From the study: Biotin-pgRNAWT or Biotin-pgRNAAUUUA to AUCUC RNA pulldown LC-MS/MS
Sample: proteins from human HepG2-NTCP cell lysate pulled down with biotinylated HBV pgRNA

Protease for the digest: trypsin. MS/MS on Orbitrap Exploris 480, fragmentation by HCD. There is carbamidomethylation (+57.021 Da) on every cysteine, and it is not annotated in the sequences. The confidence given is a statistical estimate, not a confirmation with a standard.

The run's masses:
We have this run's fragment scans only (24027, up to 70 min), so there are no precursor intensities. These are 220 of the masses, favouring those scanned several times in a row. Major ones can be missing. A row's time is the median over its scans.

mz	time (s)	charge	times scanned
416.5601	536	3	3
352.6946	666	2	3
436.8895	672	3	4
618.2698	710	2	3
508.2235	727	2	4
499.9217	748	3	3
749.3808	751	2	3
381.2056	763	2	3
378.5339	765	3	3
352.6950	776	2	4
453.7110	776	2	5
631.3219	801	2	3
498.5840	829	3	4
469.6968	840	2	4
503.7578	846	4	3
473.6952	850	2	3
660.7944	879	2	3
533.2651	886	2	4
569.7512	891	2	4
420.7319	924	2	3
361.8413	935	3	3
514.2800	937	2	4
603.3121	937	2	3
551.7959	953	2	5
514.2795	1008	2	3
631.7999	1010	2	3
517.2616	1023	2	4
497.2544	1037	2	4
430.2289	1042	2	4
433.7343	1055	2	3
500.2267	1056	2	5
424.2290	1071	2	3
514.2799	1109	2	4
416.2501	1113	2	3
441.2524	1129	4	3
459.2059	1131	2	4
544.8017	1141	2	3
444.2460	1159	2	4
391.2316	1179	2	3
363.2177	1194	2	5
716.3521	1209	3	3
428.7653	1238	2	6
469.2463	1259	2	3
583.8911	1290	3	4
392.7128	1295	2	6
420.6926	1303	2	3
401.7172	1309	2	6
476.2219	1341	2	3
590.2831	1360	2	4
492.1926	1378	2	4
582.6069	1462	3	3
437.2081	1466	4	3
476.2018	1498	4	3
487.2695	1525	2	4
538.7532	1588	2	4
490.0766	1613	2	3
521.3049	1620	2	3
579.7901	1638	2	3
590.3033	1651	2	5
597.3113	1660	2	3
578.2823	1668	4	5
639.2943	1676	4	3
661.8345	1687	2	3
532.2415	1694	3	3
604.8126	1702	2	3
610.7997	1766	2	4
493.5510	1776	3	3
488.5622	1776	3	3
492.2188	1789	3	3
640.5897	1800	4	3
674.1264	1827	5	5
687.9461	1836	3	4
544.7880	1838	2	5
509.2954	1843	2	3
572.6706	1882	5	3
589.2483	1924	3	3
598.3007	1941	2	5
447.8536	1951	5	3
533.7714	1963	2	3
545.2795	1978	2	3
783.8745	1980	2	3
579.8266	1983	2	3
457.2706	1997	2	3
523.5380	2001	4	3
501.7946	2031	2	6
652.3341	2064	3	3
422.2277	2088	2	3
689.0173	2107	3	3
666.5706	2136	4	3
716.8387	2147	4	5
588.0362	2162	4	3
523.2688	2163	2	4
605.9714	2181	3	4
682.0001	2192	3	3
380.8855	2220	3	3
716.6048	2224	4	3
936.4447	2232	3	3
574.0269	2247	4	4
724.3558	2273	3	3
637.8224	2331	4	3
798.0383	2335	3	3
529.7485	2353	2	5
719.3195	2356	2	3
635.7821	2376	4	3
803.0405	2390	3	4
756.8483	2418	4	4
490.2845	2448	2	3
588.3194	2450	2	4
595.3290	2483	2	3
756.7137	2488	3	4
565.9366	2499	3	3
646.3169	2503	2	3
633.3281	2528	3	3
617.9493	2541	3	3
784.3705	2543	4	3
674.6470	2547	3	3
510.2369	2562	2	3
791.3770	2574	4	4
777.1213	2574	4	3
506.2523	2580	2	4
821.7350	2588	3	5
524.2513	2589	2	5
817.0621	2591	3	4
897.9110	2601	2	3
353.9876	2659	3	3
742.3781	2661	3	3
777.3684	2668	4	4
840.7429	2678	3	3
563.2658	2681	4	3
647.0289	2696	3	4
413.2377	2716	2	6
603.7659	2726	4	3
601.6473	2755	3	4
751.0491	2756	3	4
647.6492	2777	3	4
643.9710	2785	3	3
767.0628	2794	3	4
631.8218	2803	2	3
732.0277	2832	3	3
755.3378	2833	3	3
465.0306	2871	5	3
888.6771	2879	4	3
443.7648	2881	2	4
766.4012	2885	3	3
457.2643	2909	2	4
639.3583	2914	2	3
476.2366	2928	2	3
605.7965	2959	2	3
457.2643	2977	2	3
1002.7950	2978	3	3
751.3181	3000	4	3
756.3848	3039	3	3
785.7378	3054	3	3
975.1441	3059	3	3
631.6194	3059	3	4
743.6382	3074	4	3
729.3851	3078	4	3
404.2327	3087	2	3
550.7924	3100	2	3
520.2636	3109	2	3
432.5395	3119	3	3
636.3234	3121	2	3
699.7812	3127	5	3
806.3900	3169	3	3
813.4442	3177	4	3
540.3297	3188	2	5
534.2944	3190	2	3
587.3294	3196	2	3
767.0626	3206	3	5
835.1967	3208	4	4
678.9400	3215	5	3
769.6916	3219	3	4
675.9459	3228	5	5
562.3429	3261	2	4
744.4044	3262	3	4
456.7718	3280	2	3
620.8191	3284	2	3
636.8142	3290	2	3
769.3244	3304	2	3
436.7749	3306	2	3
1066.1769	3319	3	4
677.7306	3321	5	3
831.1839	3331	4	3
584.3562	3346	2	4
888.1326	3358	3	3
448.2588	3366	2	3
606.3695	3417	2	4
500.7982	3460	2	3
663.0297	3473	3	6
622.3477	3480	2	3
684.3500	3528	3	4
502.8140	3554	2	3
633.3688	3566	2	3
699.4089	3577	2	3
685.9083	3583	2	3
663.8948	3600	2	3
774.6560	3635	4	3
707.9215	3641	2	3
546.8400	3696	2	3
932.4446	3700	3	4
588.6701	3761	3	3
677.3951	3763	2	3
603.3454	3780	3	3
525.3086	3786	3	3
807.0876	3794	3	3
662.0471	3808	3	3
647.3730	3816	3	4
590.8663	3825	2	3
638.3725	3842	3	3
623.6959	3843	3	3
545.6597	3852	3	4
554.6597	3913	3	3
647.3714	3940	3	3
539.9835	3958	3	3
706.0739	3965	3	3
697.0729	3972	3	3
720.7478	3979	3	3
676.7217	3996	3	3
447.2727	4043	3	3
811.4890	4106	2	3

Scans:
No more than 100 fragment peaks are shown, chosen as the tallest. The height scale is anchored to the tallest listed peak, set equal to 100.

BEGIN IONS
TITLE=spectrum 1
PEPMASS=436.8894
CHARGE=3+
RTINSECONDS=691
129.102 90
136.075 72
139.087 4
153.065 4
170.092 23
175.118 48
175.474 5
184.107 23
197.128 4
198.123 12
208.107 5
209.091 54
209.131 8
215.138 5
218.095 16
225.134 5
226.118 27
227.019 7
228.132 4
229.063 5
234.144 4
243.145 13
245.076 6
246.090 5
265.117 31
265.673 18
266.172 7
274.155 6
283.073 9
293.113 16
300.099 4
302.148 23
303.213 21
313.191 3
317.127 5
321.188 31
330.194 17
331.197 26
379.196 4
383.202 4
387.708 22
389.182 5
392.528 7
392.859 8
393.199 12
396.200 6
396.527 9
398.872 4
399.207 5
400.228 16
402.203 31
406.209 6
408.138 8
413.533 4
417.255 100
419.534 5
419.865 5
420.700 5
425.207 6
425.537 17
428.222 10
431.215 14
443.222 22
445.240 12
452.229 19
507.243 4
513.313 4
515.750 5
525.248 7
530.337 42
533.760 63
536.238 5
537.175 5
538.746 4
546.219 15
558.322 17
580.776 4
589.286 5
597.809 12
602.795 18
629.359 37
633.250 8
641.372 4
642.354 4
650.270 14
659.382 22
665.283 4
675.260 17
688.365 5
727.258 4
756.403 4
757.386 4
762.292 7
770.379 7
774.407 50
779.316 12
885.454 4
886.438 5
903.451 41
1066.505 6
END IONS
Shortlist:
  NKYEDEINKR, probability 99%
Matched peaks:
- 175.12: y1
- 303.21: y2
- 417.26: y3
- 209.13: y3++
- 530.34: y4
- 265.67: y4++
- 659.38: y5
- 330.19: y5++
- 774.41: y6
- 387.71: y6++
- 903.45: y7
- 452.23: y7++
- 1066.51: y8
- 533.76: y8++
- 597.81: y9++
- 398.87: y9+++
- 243.15: b2
- 406.21: b3
- 650.27: b5
- 779.32: b6
- 400.23: y3-NH3
- 513.31: y4-NH3
- 641.37: y5-H2O
- 642.35: y5-NH3
- 321.19: y5-H2O++
- 756.40: y6-H2O
- 757.39: y6-NH3
- 379.20: y6-NH3++
- 443.22: y7-H2O++
- 525.25: y8-NH3++
- 225.13: b2-H2O
- 226.12: b2-NH3
- 389.18: b3-NH3
- 633.25: b5-NH3
- 317.13: b5-NH3++
- 762.29: b6-NH3
- 431.22: precursor-NH3+++
- 228.13: internal IN
- 245.08: internal ED
- 265.12: internal YE-CO
- 293.11: internal YE
- 408.14: internal YED
- 136.08: imm. Y
- 399.21: y9+++ isotope

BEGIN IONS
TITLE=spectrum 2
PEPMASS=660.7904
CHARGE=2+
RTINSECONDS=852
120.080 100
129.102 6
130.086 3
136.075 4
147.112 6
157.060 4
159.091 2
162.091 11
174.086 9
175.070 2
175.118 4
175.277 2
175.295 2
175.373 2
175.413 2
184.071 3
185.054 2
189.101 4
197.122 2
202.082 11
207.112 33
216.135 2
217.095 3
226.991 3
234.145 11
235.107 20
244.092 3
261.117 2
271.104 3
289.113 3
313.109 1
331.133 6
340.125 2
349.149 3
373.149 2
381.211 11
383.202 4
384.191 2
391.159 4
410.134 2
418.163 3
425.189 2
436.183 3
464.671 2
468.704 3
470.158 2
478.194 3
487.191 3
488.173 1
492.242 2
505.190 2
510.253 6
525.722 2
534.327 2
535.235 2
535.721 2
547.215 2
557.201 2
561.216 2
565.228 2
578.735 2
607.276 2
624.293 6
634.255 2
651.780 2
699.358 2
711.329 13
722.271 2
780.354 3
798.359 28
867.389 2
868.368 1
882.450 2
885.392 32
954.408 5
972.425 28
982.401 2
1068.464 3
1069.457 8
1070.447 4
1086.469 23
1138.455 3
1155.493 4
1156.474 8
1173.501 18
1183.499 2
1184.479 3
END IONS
Shortlist:
  FSNSSSSNEFSK, probability 99%
Matched peaks:
- 147.11: y1
- 234.15: y2
- 381.21: y3
- 510.25: y4
- 624.29: y5
- 711.33: y6
- 798.36: y7
- 885.39: y8
- 972.43: y9
- 1086.47: y10
- 1173.50: y11
- 235.11: b2
- 349.15: b3
- 436.18: b4
- 129.10: y1-H2O
- 130.09: y1-NH3
- 216.14: y2-H2O
- 492.24: y4-H2O
- 607.28: y5-NH3
- 780.35: y7-H2O
- 867.39: y8-H2O
- 868.37: y8-NH3
- 954.41: y9-H2O
- 1068.46: y10-H2O
- 1155.49: y11-H2O
- 578.74: y11-NH3++
- 217.10: b2-H2O
- 207.11: a2
- 651.78: precursor-H2O++
- 157.06: internal SS-H2O
- 174.09: internal SN-CO
- 175.07: internal SS
- 184.07: internal SN-H2O
- 202.08: internal SN
- 244.09: internal NE
- 271.10: internal SNS-H2O
- 289.11: internal SNS
- 373.15: internal NEF-H2O
- 391.16: internal NEF
- 478.19: internal SNEF
- 120.08: imm. F

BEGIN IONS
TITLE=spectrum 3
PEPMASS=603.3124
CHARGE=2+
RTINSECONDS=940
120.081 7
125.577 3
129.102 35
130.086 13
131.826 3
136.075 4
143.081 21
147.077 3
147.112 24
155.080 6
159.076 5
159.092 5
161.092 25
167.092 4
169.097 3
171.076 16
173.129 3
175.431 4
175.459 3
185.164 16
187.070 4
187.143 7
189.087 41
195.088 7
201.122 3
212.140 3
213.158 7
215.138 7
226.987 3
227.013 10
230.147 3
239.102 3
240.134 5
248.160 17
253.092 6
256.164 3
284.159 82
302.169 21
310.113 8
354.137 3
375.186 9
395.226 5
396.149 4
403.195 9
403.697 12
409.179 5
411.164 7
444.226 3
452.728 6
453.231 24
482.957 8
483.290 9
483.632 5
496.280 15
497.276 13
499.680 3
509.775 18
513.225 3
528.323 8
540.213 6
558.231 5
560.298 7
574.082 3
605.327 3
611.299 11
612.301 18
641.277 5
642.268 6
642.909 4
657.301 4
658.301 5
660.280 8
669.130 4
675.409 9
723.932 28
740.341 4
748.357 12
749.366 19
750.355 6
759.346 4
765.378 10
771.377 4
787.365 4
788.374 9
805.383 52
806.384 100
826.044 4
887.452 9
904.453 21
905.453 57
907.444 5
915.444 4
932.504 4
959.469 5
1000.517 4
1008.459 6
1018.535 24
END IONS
Shortlist:
  STLVGHDTFTK, probability 99%
Matched peaks:
- 147.11: y1
- 248.16: y2
- 395.23: y3
- 496.28: y4
- 611.30: y5
- 748.36: y6
- 805.38: y7
- 403.20: y7++
- 904.45: y8
- 452.73: y8++
- 189.09: b2
- 302.17: b3
- 129.10: y1-H2O
- 130.09: y1-NH3
- 230.15: y2-H2O
- 787.37: y7-H2O
- 1000.52: y9-NH3
- 171.08: b2-H2O
- 284.16: b3-H2O
- 161.09: a2
- 310.11: internal GHD
- 354.14: internal HDT
- 409.18: internal VGHD
- 411.16: internal GHDT
- 120.08: imm. F

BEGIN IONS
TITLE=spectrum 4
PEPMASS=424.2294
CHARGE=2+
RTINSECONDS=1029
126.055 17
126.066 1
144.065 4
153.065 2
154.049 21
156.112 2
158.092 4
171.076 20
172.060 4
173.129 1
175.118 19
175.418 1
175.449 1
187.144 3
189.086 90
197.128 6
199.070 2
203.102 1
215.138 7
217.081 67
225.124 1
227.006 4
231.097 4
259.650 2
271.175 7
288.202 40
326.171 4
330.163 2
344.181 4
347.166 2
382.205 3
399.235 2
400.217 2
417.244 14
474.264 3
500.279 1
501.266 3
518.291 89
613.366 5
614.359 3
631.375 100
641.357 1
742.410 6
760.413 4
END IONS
Shortlist:
  SEITELR, probability 99%
Matched peaks:
- 175.12: y1
- 288.20: y2
- 417.24: y3
- 518.29: y4
- 259.65: y4++
- 631.38: y5
- 760.41: y6
- 217.08: b2
- 330.16: b3
- 158.09: y1-NH3
- 271.18: y2-NH3
- 399.24: y3-H2O
- 400.22: y3-NH3
- 500.28: y4-H2O
- 501.27: y4-NH3
- 613.37: y5-H2O
- 742.41: y6-H2O
- 199.07: b2-H2O
- 189.09: a2
- 187.14: internal IT-CO
- 197.13: internal IT-H2O
- 203.10: internal TE-CO
- 215.14: internal IT
- 231.10: internal TE
- 326.17: internal EIT-H2O
- 344.18: internal EIT

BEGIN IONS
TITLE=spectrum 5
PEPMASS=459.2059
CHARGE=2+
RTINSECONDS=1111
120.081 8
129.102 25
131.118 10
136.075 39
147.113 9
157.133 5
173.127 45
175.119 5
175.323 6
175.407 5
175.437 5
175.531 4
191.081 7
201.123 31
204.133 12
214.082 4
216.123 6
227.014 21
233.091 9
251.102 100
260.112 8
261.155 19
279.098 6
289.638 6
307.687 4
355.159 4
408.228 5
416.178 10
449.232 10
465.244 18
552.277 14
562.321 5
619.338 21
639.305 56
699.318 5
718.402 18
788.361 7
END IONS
Shortlist:
  DYSSGFGGK, probability 90%
Matched peaks:
- 147.11: y1
- 204.13: y2
- 261.16: y3
- 408.23: y4
- 465.24: y5
- 552.28: y6
- 639.31: y7
- 279.10: b2
- 129.10: y1-H2O
- 251.10: a2
- 120.08: imm. F
- 136.08: imm. Y

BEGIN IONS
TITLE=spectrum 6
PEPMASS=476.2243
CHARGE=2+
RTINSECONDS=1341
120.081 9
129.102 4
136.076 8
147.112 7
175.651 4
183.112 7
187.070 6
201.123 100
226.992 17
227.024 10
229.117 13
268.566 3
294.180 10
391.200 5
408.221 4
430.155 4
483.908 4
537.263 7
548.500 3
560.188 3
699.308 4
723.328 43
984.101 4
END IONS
Shortlist:
  DLGEENFK, probability 99%
Matched peaks:
- 147.11: y1
- 294.18: y2
- 408.22: y3
- 537.26: y4
- 723.33: y6
- 229.12: b2
- 129.10: y1-H2O
- 201.12: a2
- 187.07: internal GE
- 430.16: internal GEEN
- 120.08: imm. F

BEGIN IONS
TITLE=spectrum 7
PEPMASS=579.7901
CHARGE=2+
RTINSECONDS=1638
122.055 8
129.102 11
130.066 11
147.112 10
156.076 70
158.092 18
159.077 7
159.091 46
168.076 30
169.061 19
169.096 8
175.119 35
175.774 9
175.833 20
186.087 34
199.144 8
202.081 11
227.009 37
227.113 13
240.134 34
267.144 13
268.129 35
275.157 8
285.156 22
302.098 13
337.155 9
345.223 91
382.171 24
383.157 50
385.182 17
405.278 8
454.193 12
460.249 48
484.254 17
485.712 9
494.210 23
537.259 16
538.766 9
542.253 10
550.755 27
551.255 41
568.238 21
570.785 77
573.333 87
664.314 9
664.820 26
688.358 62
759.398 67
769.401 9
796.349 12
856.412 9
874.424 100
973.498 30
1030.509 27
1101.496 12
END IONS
Shortlist:
  QGVDADIN(+0.98)GLR, probability 99%
Matched peaks:
- 175.12: y1
- 345.22: y3
- 460.25: y4
- 573.33: y5
- 688.36: y6
- 759.40: y7
- 874.42: y8
- 973.50: y9
- 1030.51: y10
- 186.09: b2
- 285.16: b3
- 856.41: y8-H2O
- 168.08: b2-H2O
- 169.06: b2-NH3
- 267.14: b3-H2O
- 268.13: b3-NH3
- 382.17: b4-H2O
- 383.16: b4-NH3
- 454.19: b5-NH3
- 568.24: b6-H2O
- 796.35: b8-H2O
- 158.09: a2
- 570.79: precursor-H2O++
- 302.10: internal DAD

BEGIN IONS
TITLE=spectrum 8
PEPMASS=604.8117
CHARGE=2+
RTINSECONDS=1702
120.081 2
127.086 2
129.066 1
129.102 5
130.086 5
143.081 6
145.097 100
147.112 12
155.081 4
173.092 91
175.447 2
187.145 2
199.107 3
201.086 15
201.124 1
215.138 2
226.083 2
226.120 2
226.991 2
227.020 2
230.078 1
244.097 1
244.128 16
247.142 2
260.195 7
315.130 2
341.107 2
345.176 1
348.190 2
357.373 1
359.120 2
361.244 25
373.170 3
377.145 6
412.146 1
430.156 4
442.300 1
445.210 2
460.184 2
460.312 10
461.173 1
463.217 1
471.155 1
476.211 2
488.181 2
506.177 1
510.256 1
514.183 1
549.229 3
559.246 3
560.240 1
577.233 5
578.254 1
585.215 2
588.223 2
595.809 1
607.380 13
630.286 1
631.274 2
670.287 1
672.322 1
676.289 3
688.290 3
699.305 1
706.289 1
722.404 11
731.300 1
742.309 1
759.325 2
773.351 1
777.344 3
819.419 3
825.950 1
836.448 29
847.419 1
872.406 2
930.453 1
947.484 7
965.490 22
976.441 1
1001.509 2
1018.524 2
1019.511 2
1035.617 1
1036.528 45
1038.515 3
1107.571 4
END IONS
Shortlist:
  TAAENDFVTLK, probability 99%
Matched peaks:
- 147.11: y1
- 260.20: y2
- 361.24: y3
- 460.31: y4
- 607.38: y5
- 722.40: y6
- 836.45: y7
- 965.49: y8
- 1036.53: y9
- 1107.57: y10
- 173.09: b2
- 244.13: b3
- 373.17: b4
- 129.10: y1-H2O
- 130.09: y1-NH3
- 442.30: y4-H2O
- 819.42: y7-NH3
- 947.48: y8-H2O
- 1018.52: y9-H2O
- 510.26: y9-NH3++
- 155.08: b2-H2O
- 226.12: b3-H2O
- 585.22: b6-NH3
- 731.30: b7-H2O
- 145.10: a2
- 345.18: a4
- 595.81: precursor-H2O++
- 143.08: internal AA
- 187.15: internal TL-CO
- 201.09: internal AE
- 201.12: internal VT
- 215.14: internal TL
- 230.08: internal ND
- 247.14: internal FV
- 315.13: internal AEN
- 341.11: internal END-H2O
- 348.19: internal FVT
- 359.12: internal END
- 377.15: internal NDF
- 430.16: internal AEND
- 463.22: internal DFVT
- 476.21: internal NDFV
- 120.08: imm. F

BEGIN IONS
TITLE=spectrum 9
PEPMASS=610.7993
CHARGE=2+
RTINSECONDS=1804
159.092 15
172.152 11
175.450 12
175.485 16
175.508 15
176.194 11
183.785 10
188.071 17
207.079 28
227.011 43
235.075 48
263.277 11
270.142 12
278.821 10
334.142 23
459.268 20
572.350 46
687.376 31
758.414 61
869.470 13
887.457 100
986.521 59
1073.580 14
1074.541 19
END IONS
Shortlist:
  M(+15.99)SVEADINGLR, probability 99%
Matched peaks:
- 459.27: y4
- 572.35: y5
- 687.38: y6
- 758.41: y7
- 887.46: y8
- 986.52: y9
- 235.08: b2
- 334.14: b3
- 270.14: b3-CH4SO
- 207.08: a2

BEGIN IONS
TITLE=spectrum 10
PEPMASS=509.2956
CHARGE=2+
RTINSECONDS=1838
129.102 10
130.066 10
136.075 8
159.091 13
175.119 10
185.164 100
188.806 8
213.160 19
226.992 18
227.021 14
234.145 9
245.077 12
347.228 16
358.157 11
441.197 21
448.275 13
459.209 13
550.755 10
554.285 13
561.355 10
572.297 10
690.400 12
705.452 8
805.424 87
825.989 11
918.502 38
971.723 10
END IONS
Shortlist:
  VLDELTLSK, probability 99%
Matched peaks:
- 234.15: y2
- 347.23: y3
- 448.28: y4
- 561.36: y5
- 690.40: y6
- 805.42: y7
- 918.50: y8
- 213.16: b2
- 129.10: y1-H2O
- 185.16: a2
- 245.08: internal DE
- 358.16: internal LDE
- 459.21: internal DELT

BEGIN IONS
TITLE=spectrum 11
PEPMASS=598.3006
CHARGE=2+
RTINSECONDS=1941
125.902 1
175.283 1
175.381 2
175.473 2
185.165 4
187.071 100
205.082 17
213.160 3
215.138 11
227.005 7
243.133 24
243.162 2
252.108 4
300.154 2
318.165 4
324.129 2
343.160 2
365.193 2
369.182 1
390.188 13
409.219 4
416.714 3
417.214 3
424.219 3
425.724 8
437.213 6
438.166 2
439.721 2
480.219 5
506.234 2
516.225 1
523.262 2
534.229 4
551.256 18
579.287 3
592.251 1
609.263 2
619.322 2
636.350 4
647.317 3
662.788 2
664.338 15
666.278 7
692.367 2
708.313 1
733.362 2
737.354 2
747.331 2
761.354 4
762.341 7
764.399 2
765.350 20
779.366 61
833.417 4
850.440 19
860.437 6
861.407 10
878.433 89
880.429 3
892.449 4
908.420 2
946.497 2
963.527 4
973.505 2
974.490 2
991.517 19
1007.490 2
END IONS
Shortlist:
  LGEHNIDVLEG, probability 99%
Matched peaks:
- 205.08: y2
- 318.17: y3
- 300.15: b3
- 437.21: b4
- 551.26: b5
- 664.34: b6
- 779.37: b7
- 390.19: b7++
- 878.43: b8
- 439.72: b8++
- 991.52: b9
- 187.07: y2-H2O
- 534.23: b5-NH3
- 647.32: b6-NH3
- 761.35: b7-H2O
- 762.34: b7-NH3
- 861.41: b8-NH3
- 973.51: b9-H2O
- 974.49: b9-NH3
- 409.22: a4
- 523.26: a5
- 850.44: a8
- 963.53: a9
- 185.17: internal VL-CO
- 213.16: internal VL
- 215.14: internal LE-CO
- 243.13: internal LE
- 252.11: internal HN
- 324.13: internal GEH
- 343.16: internal NID
- 365.19: internal HNI
- 480.22: internal HNID

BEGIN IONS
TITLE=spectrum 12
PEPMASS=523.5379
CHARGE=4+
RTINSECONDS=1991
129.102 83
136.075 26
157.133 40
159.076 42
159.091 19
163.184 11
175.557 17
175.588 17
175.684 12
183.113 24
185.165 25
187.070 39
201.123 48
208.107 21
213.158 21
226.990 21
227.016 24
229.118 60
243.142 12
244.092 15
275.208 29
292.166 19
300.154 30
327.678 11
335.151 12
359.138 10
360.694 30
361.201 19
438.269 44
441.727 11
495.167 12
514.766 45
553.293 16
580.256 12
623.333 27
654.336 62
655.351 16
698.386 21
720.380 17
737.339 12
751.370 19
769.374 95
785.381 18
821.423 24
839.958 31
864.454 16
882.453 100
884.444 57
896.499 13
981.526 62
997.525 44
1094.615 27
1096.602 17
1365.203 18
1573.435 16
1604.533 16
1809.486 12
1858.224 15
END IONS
Shortlist:
  IDALNENKVLVLDTDYKK, probability 99%
Matched peaks:
- 275.21: y2
- 438.27: y3
- 553.29: y4
- 654.34: y5
- 327.68: y5++
- 769.37: y6
- 882.45: y7
- 441.73: y7++
- 981.53: y8
- 1094.62: y9
- 839.96: y14++
- 896.50: y15++
- 229.12: b2
- 300.15: b3
- 997.53: b9
- 129.10: y1-H2O
- 751.37: y6-H2O
- 864.45: y7-H2O
- 201.12: a2
- 159.08: internal DA-CO
- 185.17: internal VL-CO
- 187.07: internal DA
- 213.16: internal VL
- 244.09: internal NE
- 292.17: internal YK
- 136.08: imm. Y

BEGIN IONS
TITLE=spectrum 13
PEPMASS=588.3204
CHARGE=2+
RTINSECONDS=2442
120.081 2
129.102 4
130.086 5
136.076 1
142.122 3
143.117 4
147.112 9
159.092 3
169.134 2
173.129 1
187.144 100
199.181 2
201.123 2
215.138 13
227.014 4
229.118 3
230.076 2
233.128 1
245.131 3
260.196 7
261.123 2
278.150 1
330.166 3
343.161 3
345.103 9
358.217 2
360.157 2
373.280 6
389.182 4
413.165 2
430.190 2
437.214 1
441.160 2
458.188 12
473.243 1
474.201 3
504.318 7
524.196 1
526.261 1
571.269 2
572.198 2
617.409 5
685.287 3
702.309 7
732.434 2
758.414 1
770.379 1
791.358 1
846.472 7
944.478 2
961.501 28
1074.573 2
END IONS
Shortlist:
  TLN(+0.98)NDIMLIK, probability 99%
Matched peaks:
- 147.11: y1
- 260.20: y2
- 373.28: y3
- 504.32: y4
- 617.41: y5
- 732.43: y6
- 846.47: y7
- 961.50: y8
- 1074.57: y9
- 215.14: b2
- 330.17: b3
- 129.10: y1-H2O
- 130.09: y1-NH3
- 944.48: y8-NH3
- 187.14: a2
- 201.12: internal LN(+0.98)-CO
- 229.12: internal LN(+0.98)
- 230.08: internal N(+0.98)N
- 245.13: internal IM
- 343.16: internal LN(+0.98)N
- 345.10: internal N(+0.98)ND
- 358.22: internal IML
- 360.16: internal DIM
- 458.19: internal LN(+0.98)ND
- 473.24: internal DIML
- 474.20: internal NDIM

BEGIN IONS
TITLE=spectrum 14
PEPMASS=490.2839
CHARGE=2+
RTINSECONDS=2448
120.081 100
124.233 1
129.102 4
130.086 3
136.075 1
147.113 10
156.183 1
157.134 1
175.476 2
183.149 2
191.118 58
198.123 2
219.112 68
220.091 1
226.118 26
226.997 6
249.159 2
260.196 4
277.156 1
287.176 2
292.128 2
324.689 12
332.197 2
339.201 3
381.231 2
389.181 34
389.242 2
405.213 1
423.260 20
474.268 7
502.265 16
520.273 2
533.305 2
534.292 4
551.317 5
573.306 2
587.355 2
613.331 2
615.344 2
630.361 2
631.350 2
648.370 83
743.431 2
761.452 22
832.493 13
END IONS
Shortlist:
  FALPQYLK, probability 99%
Matched peaks:
- 147.11: y1
- 260.20: y2
- 423.26: y3
- 551.32: y4
- 648.37: y5
- 324.69: y5++
- 761.45: y6
- 381.23: y6++
- 832.49: y7
- 219.11: b2
- 332.20: b3
- 129.10: y1-H2O
- 130.09: y1-NH3
- 533.31: y4-H2O
- 534.29: y4-NH3
- 631.35: y5-NH3
- 191.12: a2
- 198.12: internal PQ-CO
- 226.12: internal PQ
- 249.16: internal YL-CO
- 277.16: internal YL
- 292.13: internal QY
- 339.20: internal LPQ
- 389.18: internal PQY
- 405.21: internal QYL
- 502.27: internal LPQY
- 120.08: imm. F
- 136.08: imm. Y

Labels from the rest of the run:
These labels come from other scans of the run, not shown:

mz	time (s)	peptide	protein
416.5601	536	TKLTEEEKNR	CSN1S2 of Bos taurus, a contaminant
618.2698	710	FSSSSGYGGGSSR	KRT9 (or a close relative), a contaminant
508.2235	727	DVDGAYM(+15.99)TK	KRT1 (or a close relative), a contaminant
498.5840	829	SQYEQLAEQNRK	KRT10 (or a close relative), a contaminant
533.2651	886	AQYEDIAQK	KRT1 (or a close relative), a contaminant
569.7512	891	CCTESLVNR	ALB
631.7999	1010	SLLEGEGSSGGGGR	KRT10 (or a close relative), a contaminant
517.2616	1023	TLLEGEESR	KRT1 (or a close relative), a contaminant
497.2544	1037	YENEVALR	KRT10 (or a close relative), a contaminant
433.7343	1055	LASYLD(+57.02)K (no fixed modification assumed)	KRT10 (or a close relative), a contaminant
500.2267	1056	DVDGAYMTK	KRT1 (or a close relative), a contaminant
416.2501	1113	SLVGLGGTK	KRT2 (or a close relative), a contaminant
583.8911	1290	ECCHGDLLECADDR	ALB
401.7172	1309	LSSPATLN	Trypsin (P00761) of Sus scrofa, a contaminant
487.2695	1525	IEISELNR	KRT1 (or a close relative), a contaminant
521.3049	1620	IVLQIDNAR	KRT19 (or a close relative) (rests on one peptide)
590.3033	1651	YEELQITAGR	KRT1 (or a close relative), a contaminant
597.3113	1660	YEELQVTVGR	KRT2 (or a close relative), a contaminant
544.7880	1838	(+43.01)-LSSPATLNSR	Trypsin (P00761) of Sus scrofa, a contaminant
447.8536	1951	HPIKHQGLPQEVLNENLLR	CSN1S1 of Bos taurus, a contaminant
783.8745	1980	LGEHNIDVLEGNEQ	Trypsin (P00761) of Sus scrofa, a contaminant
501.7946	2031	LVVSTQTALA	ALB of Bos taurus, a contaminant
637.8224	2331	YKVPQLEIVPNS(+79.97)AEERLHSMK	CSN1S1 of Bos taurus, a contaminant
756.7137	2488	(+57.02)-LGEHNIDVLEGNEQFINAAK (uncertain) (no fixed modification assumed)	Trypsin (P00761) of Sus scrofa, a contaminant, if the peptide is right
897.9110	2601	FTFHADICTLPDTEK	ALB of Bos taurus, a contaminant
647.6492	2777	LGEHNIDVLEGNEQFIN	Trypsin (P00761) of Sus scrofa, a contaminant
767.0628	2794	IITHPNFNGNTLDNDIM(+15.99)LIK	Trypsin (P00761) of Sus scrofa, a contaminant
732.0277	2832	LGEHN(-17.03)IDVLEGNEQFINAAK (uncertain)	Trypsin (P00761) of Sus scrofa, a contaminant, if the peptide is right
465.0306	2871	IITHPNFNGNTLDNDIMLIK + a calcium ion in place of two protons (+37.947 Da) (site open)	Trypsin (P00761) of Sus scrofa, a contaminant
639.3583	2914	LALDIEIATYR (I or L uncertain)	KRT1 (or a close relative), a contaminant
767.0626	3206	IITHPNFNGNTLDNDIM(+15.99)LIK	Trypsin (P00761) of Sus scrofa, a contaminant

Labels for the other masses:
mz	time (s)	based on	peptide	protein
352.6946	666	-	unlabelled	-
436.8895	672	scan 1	NKYEDEINKR	KRT1 (or a close relative), a contaminant
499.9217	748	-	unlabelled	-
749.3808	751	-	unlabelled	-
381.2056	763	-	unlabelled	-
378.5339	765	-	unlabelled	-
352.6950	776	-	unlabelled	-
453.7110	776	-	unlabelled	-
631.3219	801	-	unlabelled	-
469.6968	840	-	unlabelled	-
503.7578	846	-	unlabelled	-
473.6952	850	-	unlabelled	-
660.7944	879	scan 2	FSNSSSSNEFSK	FLG2, a contaminant
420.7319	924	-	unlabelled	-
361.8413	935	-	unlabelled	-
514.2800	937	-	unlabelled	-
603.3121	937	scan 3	STLVGHDTFTK	Streptavidin (P22629) of Streptomyces avidinii, a contaminant
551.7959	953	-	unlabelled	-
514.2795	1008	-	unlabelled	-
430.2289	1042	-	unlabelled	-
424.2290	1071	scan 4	SEITELR	KRT10 (or a close relative), a contaminant
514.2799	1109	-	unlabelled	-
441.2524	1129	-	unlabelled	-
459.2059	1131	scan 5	DYSSGFGGK	CTTN
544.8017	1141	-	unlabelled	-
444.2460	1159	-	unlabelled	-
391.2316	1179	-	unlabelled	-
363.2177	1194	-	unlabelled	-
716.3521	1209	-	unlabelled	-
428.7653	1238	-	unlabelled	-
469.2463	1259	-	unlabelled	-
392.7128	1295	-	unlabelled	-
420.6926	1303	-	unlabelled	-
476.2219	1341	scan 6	DLGEENFK	ALB
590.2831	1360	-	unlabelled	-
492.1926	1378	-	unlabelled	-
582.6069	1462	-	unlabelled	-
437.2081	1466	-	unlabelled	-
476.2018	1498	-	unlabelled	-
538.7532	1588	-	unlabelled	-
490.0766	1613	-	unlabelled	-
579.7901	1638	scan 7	QGVDADIN(+0.98)GLR	KRT9 (or a close relative), a contaminant
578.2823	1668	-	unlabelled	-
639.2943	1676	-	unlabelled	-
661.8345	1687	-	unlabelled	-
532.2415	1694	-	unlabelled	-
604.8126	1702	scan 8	TAAENDFVTLK	KRT2 (or a close relative), a contaminant
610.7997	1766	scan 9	M(+15.99)SVEADINGLR	KRT14 (or a close relative), a contaminant
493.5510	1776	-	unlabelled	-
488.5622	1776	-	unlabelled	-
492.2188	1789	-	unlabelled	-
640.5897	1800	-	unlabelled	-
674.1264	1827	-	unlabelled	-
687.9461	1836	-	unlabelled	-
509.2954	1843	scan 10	VLDELTLSK	KRT13 (or a close relative), a contaminant
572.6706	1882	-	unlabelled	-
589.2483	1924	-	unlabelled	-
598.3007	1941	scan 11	LGEHNIDVLEG	Trypsin (P00761) of Sus scrofa, a contaminant
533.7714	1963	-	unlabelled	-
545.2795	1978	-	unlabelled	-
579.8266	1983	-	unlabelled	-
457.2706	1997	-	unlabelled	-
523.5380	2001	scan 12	IDALNENKVLVLDTDYKK	LGB of Bos taurus, a contaminant
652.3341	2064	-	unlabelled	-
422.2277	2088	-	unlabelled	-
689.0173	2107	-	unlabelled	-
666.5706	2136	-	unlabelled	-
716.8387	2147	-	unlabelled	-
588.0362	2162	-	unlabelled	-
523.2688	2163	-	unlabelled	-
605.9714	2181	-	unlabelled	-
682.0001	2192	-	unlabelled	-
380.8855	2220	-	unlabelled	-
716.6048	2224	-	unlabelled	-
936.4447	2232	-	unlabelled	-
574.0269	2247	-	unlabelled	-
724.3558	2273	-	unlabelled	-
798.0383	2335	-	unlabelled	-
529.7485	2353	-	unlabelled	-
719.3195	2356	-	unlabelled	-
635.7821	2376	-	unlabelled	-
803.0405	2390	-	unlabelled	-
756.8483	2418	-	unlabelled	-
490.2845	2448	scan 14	FALPQYLK	CSN1S2 of Bos taurus, a contaminant
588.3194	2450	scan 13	TLN(+0.98)NDIMLIK	PRSS1
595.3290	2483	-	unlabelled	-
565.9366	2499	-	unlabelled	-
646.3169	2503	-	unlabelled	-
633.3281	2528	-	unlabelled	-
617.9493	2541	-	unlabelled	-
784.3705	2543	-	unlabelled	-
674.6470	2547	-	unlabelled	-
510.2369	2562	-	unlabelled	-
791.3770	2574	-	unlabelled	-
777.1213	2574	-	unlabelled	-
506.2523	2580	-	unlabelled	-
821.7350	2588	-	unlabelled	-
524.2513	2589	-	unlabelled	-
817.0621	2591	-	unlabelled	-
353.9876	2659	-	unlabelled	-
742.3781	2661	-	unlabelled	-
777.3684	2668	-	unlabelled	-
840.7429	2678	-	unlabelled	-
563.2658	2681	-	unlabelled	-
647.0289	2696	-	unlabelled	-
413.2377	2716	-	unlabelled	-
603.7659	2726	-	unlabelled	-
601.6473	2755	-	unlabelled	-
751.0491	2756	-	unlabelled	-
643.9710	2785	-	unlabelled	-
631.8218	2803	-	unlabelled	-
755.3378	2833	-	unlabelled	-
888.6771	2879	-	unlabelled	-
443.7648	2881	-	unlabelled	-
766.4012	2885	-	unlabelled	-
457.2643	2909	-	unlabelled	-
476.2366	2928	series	probably a PEG-type polymer or detergent, in a series with steps of C2H4O	-
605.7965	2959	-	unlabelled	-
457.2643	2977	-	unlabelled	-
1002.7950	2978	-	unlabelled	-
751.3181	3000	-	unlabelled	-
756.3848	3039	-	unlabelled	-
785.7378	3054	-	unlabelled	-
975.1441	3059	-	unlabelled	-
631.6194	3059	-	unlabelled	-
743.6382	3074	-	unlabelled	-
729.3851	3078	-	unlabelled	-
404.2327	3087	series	probably a PEG-type polymer or detergent, in a series with steps of C2H4O	-
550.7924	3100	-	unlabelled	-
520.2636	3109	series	probably a PEG-type polymer or detergent, in a series with steps of C2H4O	-
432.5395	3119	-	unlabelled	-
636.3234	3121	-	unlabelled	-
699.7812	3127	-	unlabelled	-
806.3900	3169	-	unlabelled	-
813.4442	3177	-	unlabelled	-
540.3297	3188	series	probably a PEG-type polymer or detergent, in a series with steps of C2H4O	-
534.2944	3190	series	probably a PEG-type polymer or detergent, in a series with steps of C2H4O	-
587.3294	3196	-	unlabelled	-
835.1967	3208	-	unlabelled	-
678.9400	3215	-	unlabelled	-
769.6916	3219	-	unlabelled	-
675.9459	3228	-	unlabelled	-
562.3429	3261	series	probably a PEG-type polymer or detergent, in a series with steps of C2H4O	-
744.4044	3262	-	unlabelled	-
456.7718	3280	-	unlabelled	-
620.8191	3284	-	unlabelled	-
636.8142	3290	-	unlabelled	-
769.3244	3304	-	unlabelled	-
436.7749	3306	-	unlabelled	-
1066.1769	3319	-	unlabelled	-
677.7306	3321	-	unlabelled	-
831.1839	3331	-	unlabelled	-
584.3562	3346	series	probably a PEG-type polymer or detergent, in a series with steps of C2H4O	-
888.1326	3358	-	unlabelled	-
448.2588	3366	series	probably a PEG-type polymer or detergent, in a series with steps of C2H4O	-
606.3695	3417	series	probably a PEG-type polymer or detergent, in a series with steps of C2H4O	-
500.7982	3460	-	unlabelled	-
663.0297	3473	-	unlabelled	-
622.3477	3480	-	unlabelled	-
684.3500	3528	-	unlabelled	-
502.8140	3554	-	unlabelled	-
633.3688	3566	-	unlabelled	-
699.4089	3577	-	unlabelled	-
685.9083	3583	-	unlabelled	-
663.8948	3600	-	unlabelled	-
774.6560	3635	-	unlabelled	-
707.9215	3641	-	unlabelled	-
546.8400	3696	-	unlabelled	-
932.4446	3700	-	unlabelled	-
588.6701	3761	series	probably a PEG-type polymer or detergent, in a series with steps of C2H4O	-
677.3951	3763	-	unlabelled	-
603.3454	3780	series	probably a PEG-type polymer or detergent, in a series with steps of C2H4O	-
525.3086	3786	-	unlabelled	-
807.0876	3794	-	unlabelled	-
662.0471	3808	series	probably a PEG-type polymer or detergent, in a series with steps of C2H4O	-
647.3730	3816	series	probably a PEG-type polymer or detergent, in a series with steps of C2H4O	-
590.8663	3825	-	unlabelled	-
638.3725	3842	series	probably a PEG-type polymer or detergent, in a series with steps of C2H4O	-
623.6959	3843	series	probably a PEG-type polymer or detergent, in a series with steps of C2H4O	-
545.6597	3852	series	probably a PEG-type polymer or detergent, in a series with steps of C2H4O	-
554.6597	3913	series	probably a PEG-type polymer or detergent, in a series with steps of C2H4O	-
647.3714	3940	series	probably a PEG-type polymer or detergent, in a series with steps of C2H4O	-
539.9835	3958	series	probably a PEG-type polymer or detergent, in a series with steps of C2H4O	-
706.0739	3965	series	probably a PEG-type polymer or detergent, in a series with steps of C2H4O	-
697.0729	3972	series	probably a PEG-type polymer or detergent, in a series with steps of C2H4O	-
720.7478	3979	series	probably a PEG-type polymer or detergent, in a series with steps of C2H4O	-
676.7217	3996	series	probably a PEG-type polymer or detergent, in a series with steps of C2H4O	-
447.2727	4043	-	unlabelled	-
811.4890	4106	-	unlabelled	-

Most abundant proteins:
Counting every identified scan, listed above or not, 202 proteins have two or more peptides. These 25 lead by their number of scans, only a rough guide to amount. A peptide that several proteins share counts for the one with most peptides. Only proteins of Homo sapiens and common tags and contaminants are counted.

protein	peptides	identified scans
Trypsin (P00761, Sus scrofa), a common contaminant	73	319
Keratin, type II cytoskeletal 1 (KRT1, P04264), a common contaminant	122	264
Keratin, type I cytoskeletal 10 (KRT10, P13645), a common contaminant	100	192
Keratin, type II cytoskeletal 2 epidermal (KRT2, P35908), a common contaminant	85	156
Keratin, type I cytoskeletal 9 (KRT9, P35527), a common contaminant	75	141
Albumin (ALB, P02769, Bos taurus), a common contaminant	67	128
Alpha-S1-casein (CSN1S1, P02662, Bos taurus), a common contaminant	26	72
Desmoplakin (DSP, P15924)	51	56
Keratin, type I cytoskeletal 14 (KRT14, P02533), a common contaminant	33	55
Keratin, type II cytoskeletal 5 (KRT5, P13647), a common contaminant	40	54
Albumin (ALB, P02768)	28	43
Beta-lactoglobulin (LGB, P02754, Bos taurus), a common contaminant	23	36
Keratin, type II cytoskeletal 4 (KRT4, P19013), a common contaminant	29	34
Alpha-S2-casein (CSN1S2, P02663, Bos taurus), a common contaminant	23	34
Kappa-casein (CSN3, P02668, Bos taurus), a common contaminant	18	30
Glyceraldehyde-3-phosphate dehydrogenase (GAPDH, P04406)	18	29
Keratin, type II cytoskeletal 6B (KRT6B, P04259), a common contaminant	18	27
Streptavidin (P22629, Streptomyces avidinii), a common contaminant	17	26
Dermcidin (DCD, P81605), a common contaminant	13	26
Keratin, type II cytoskeletal 1b (KRT77, Q7Z794), a common contaminant	16	21
Desmoglein-1 (DSG1, Q02413), a common contaminant	15	19
Keratin, type I cytoskeletal 13 (KRT13, P13646), a common contaminant	15	18
Hornerin (HRNR, Q86YZ3), a common contaminant	14	18
Keratin, type I cytoskeletal 16 (KRT16, P08779), a common contaminant	15	16
Actin, cytoplasmic 2 (ACTG1, P63261) (or a close relative)	11	16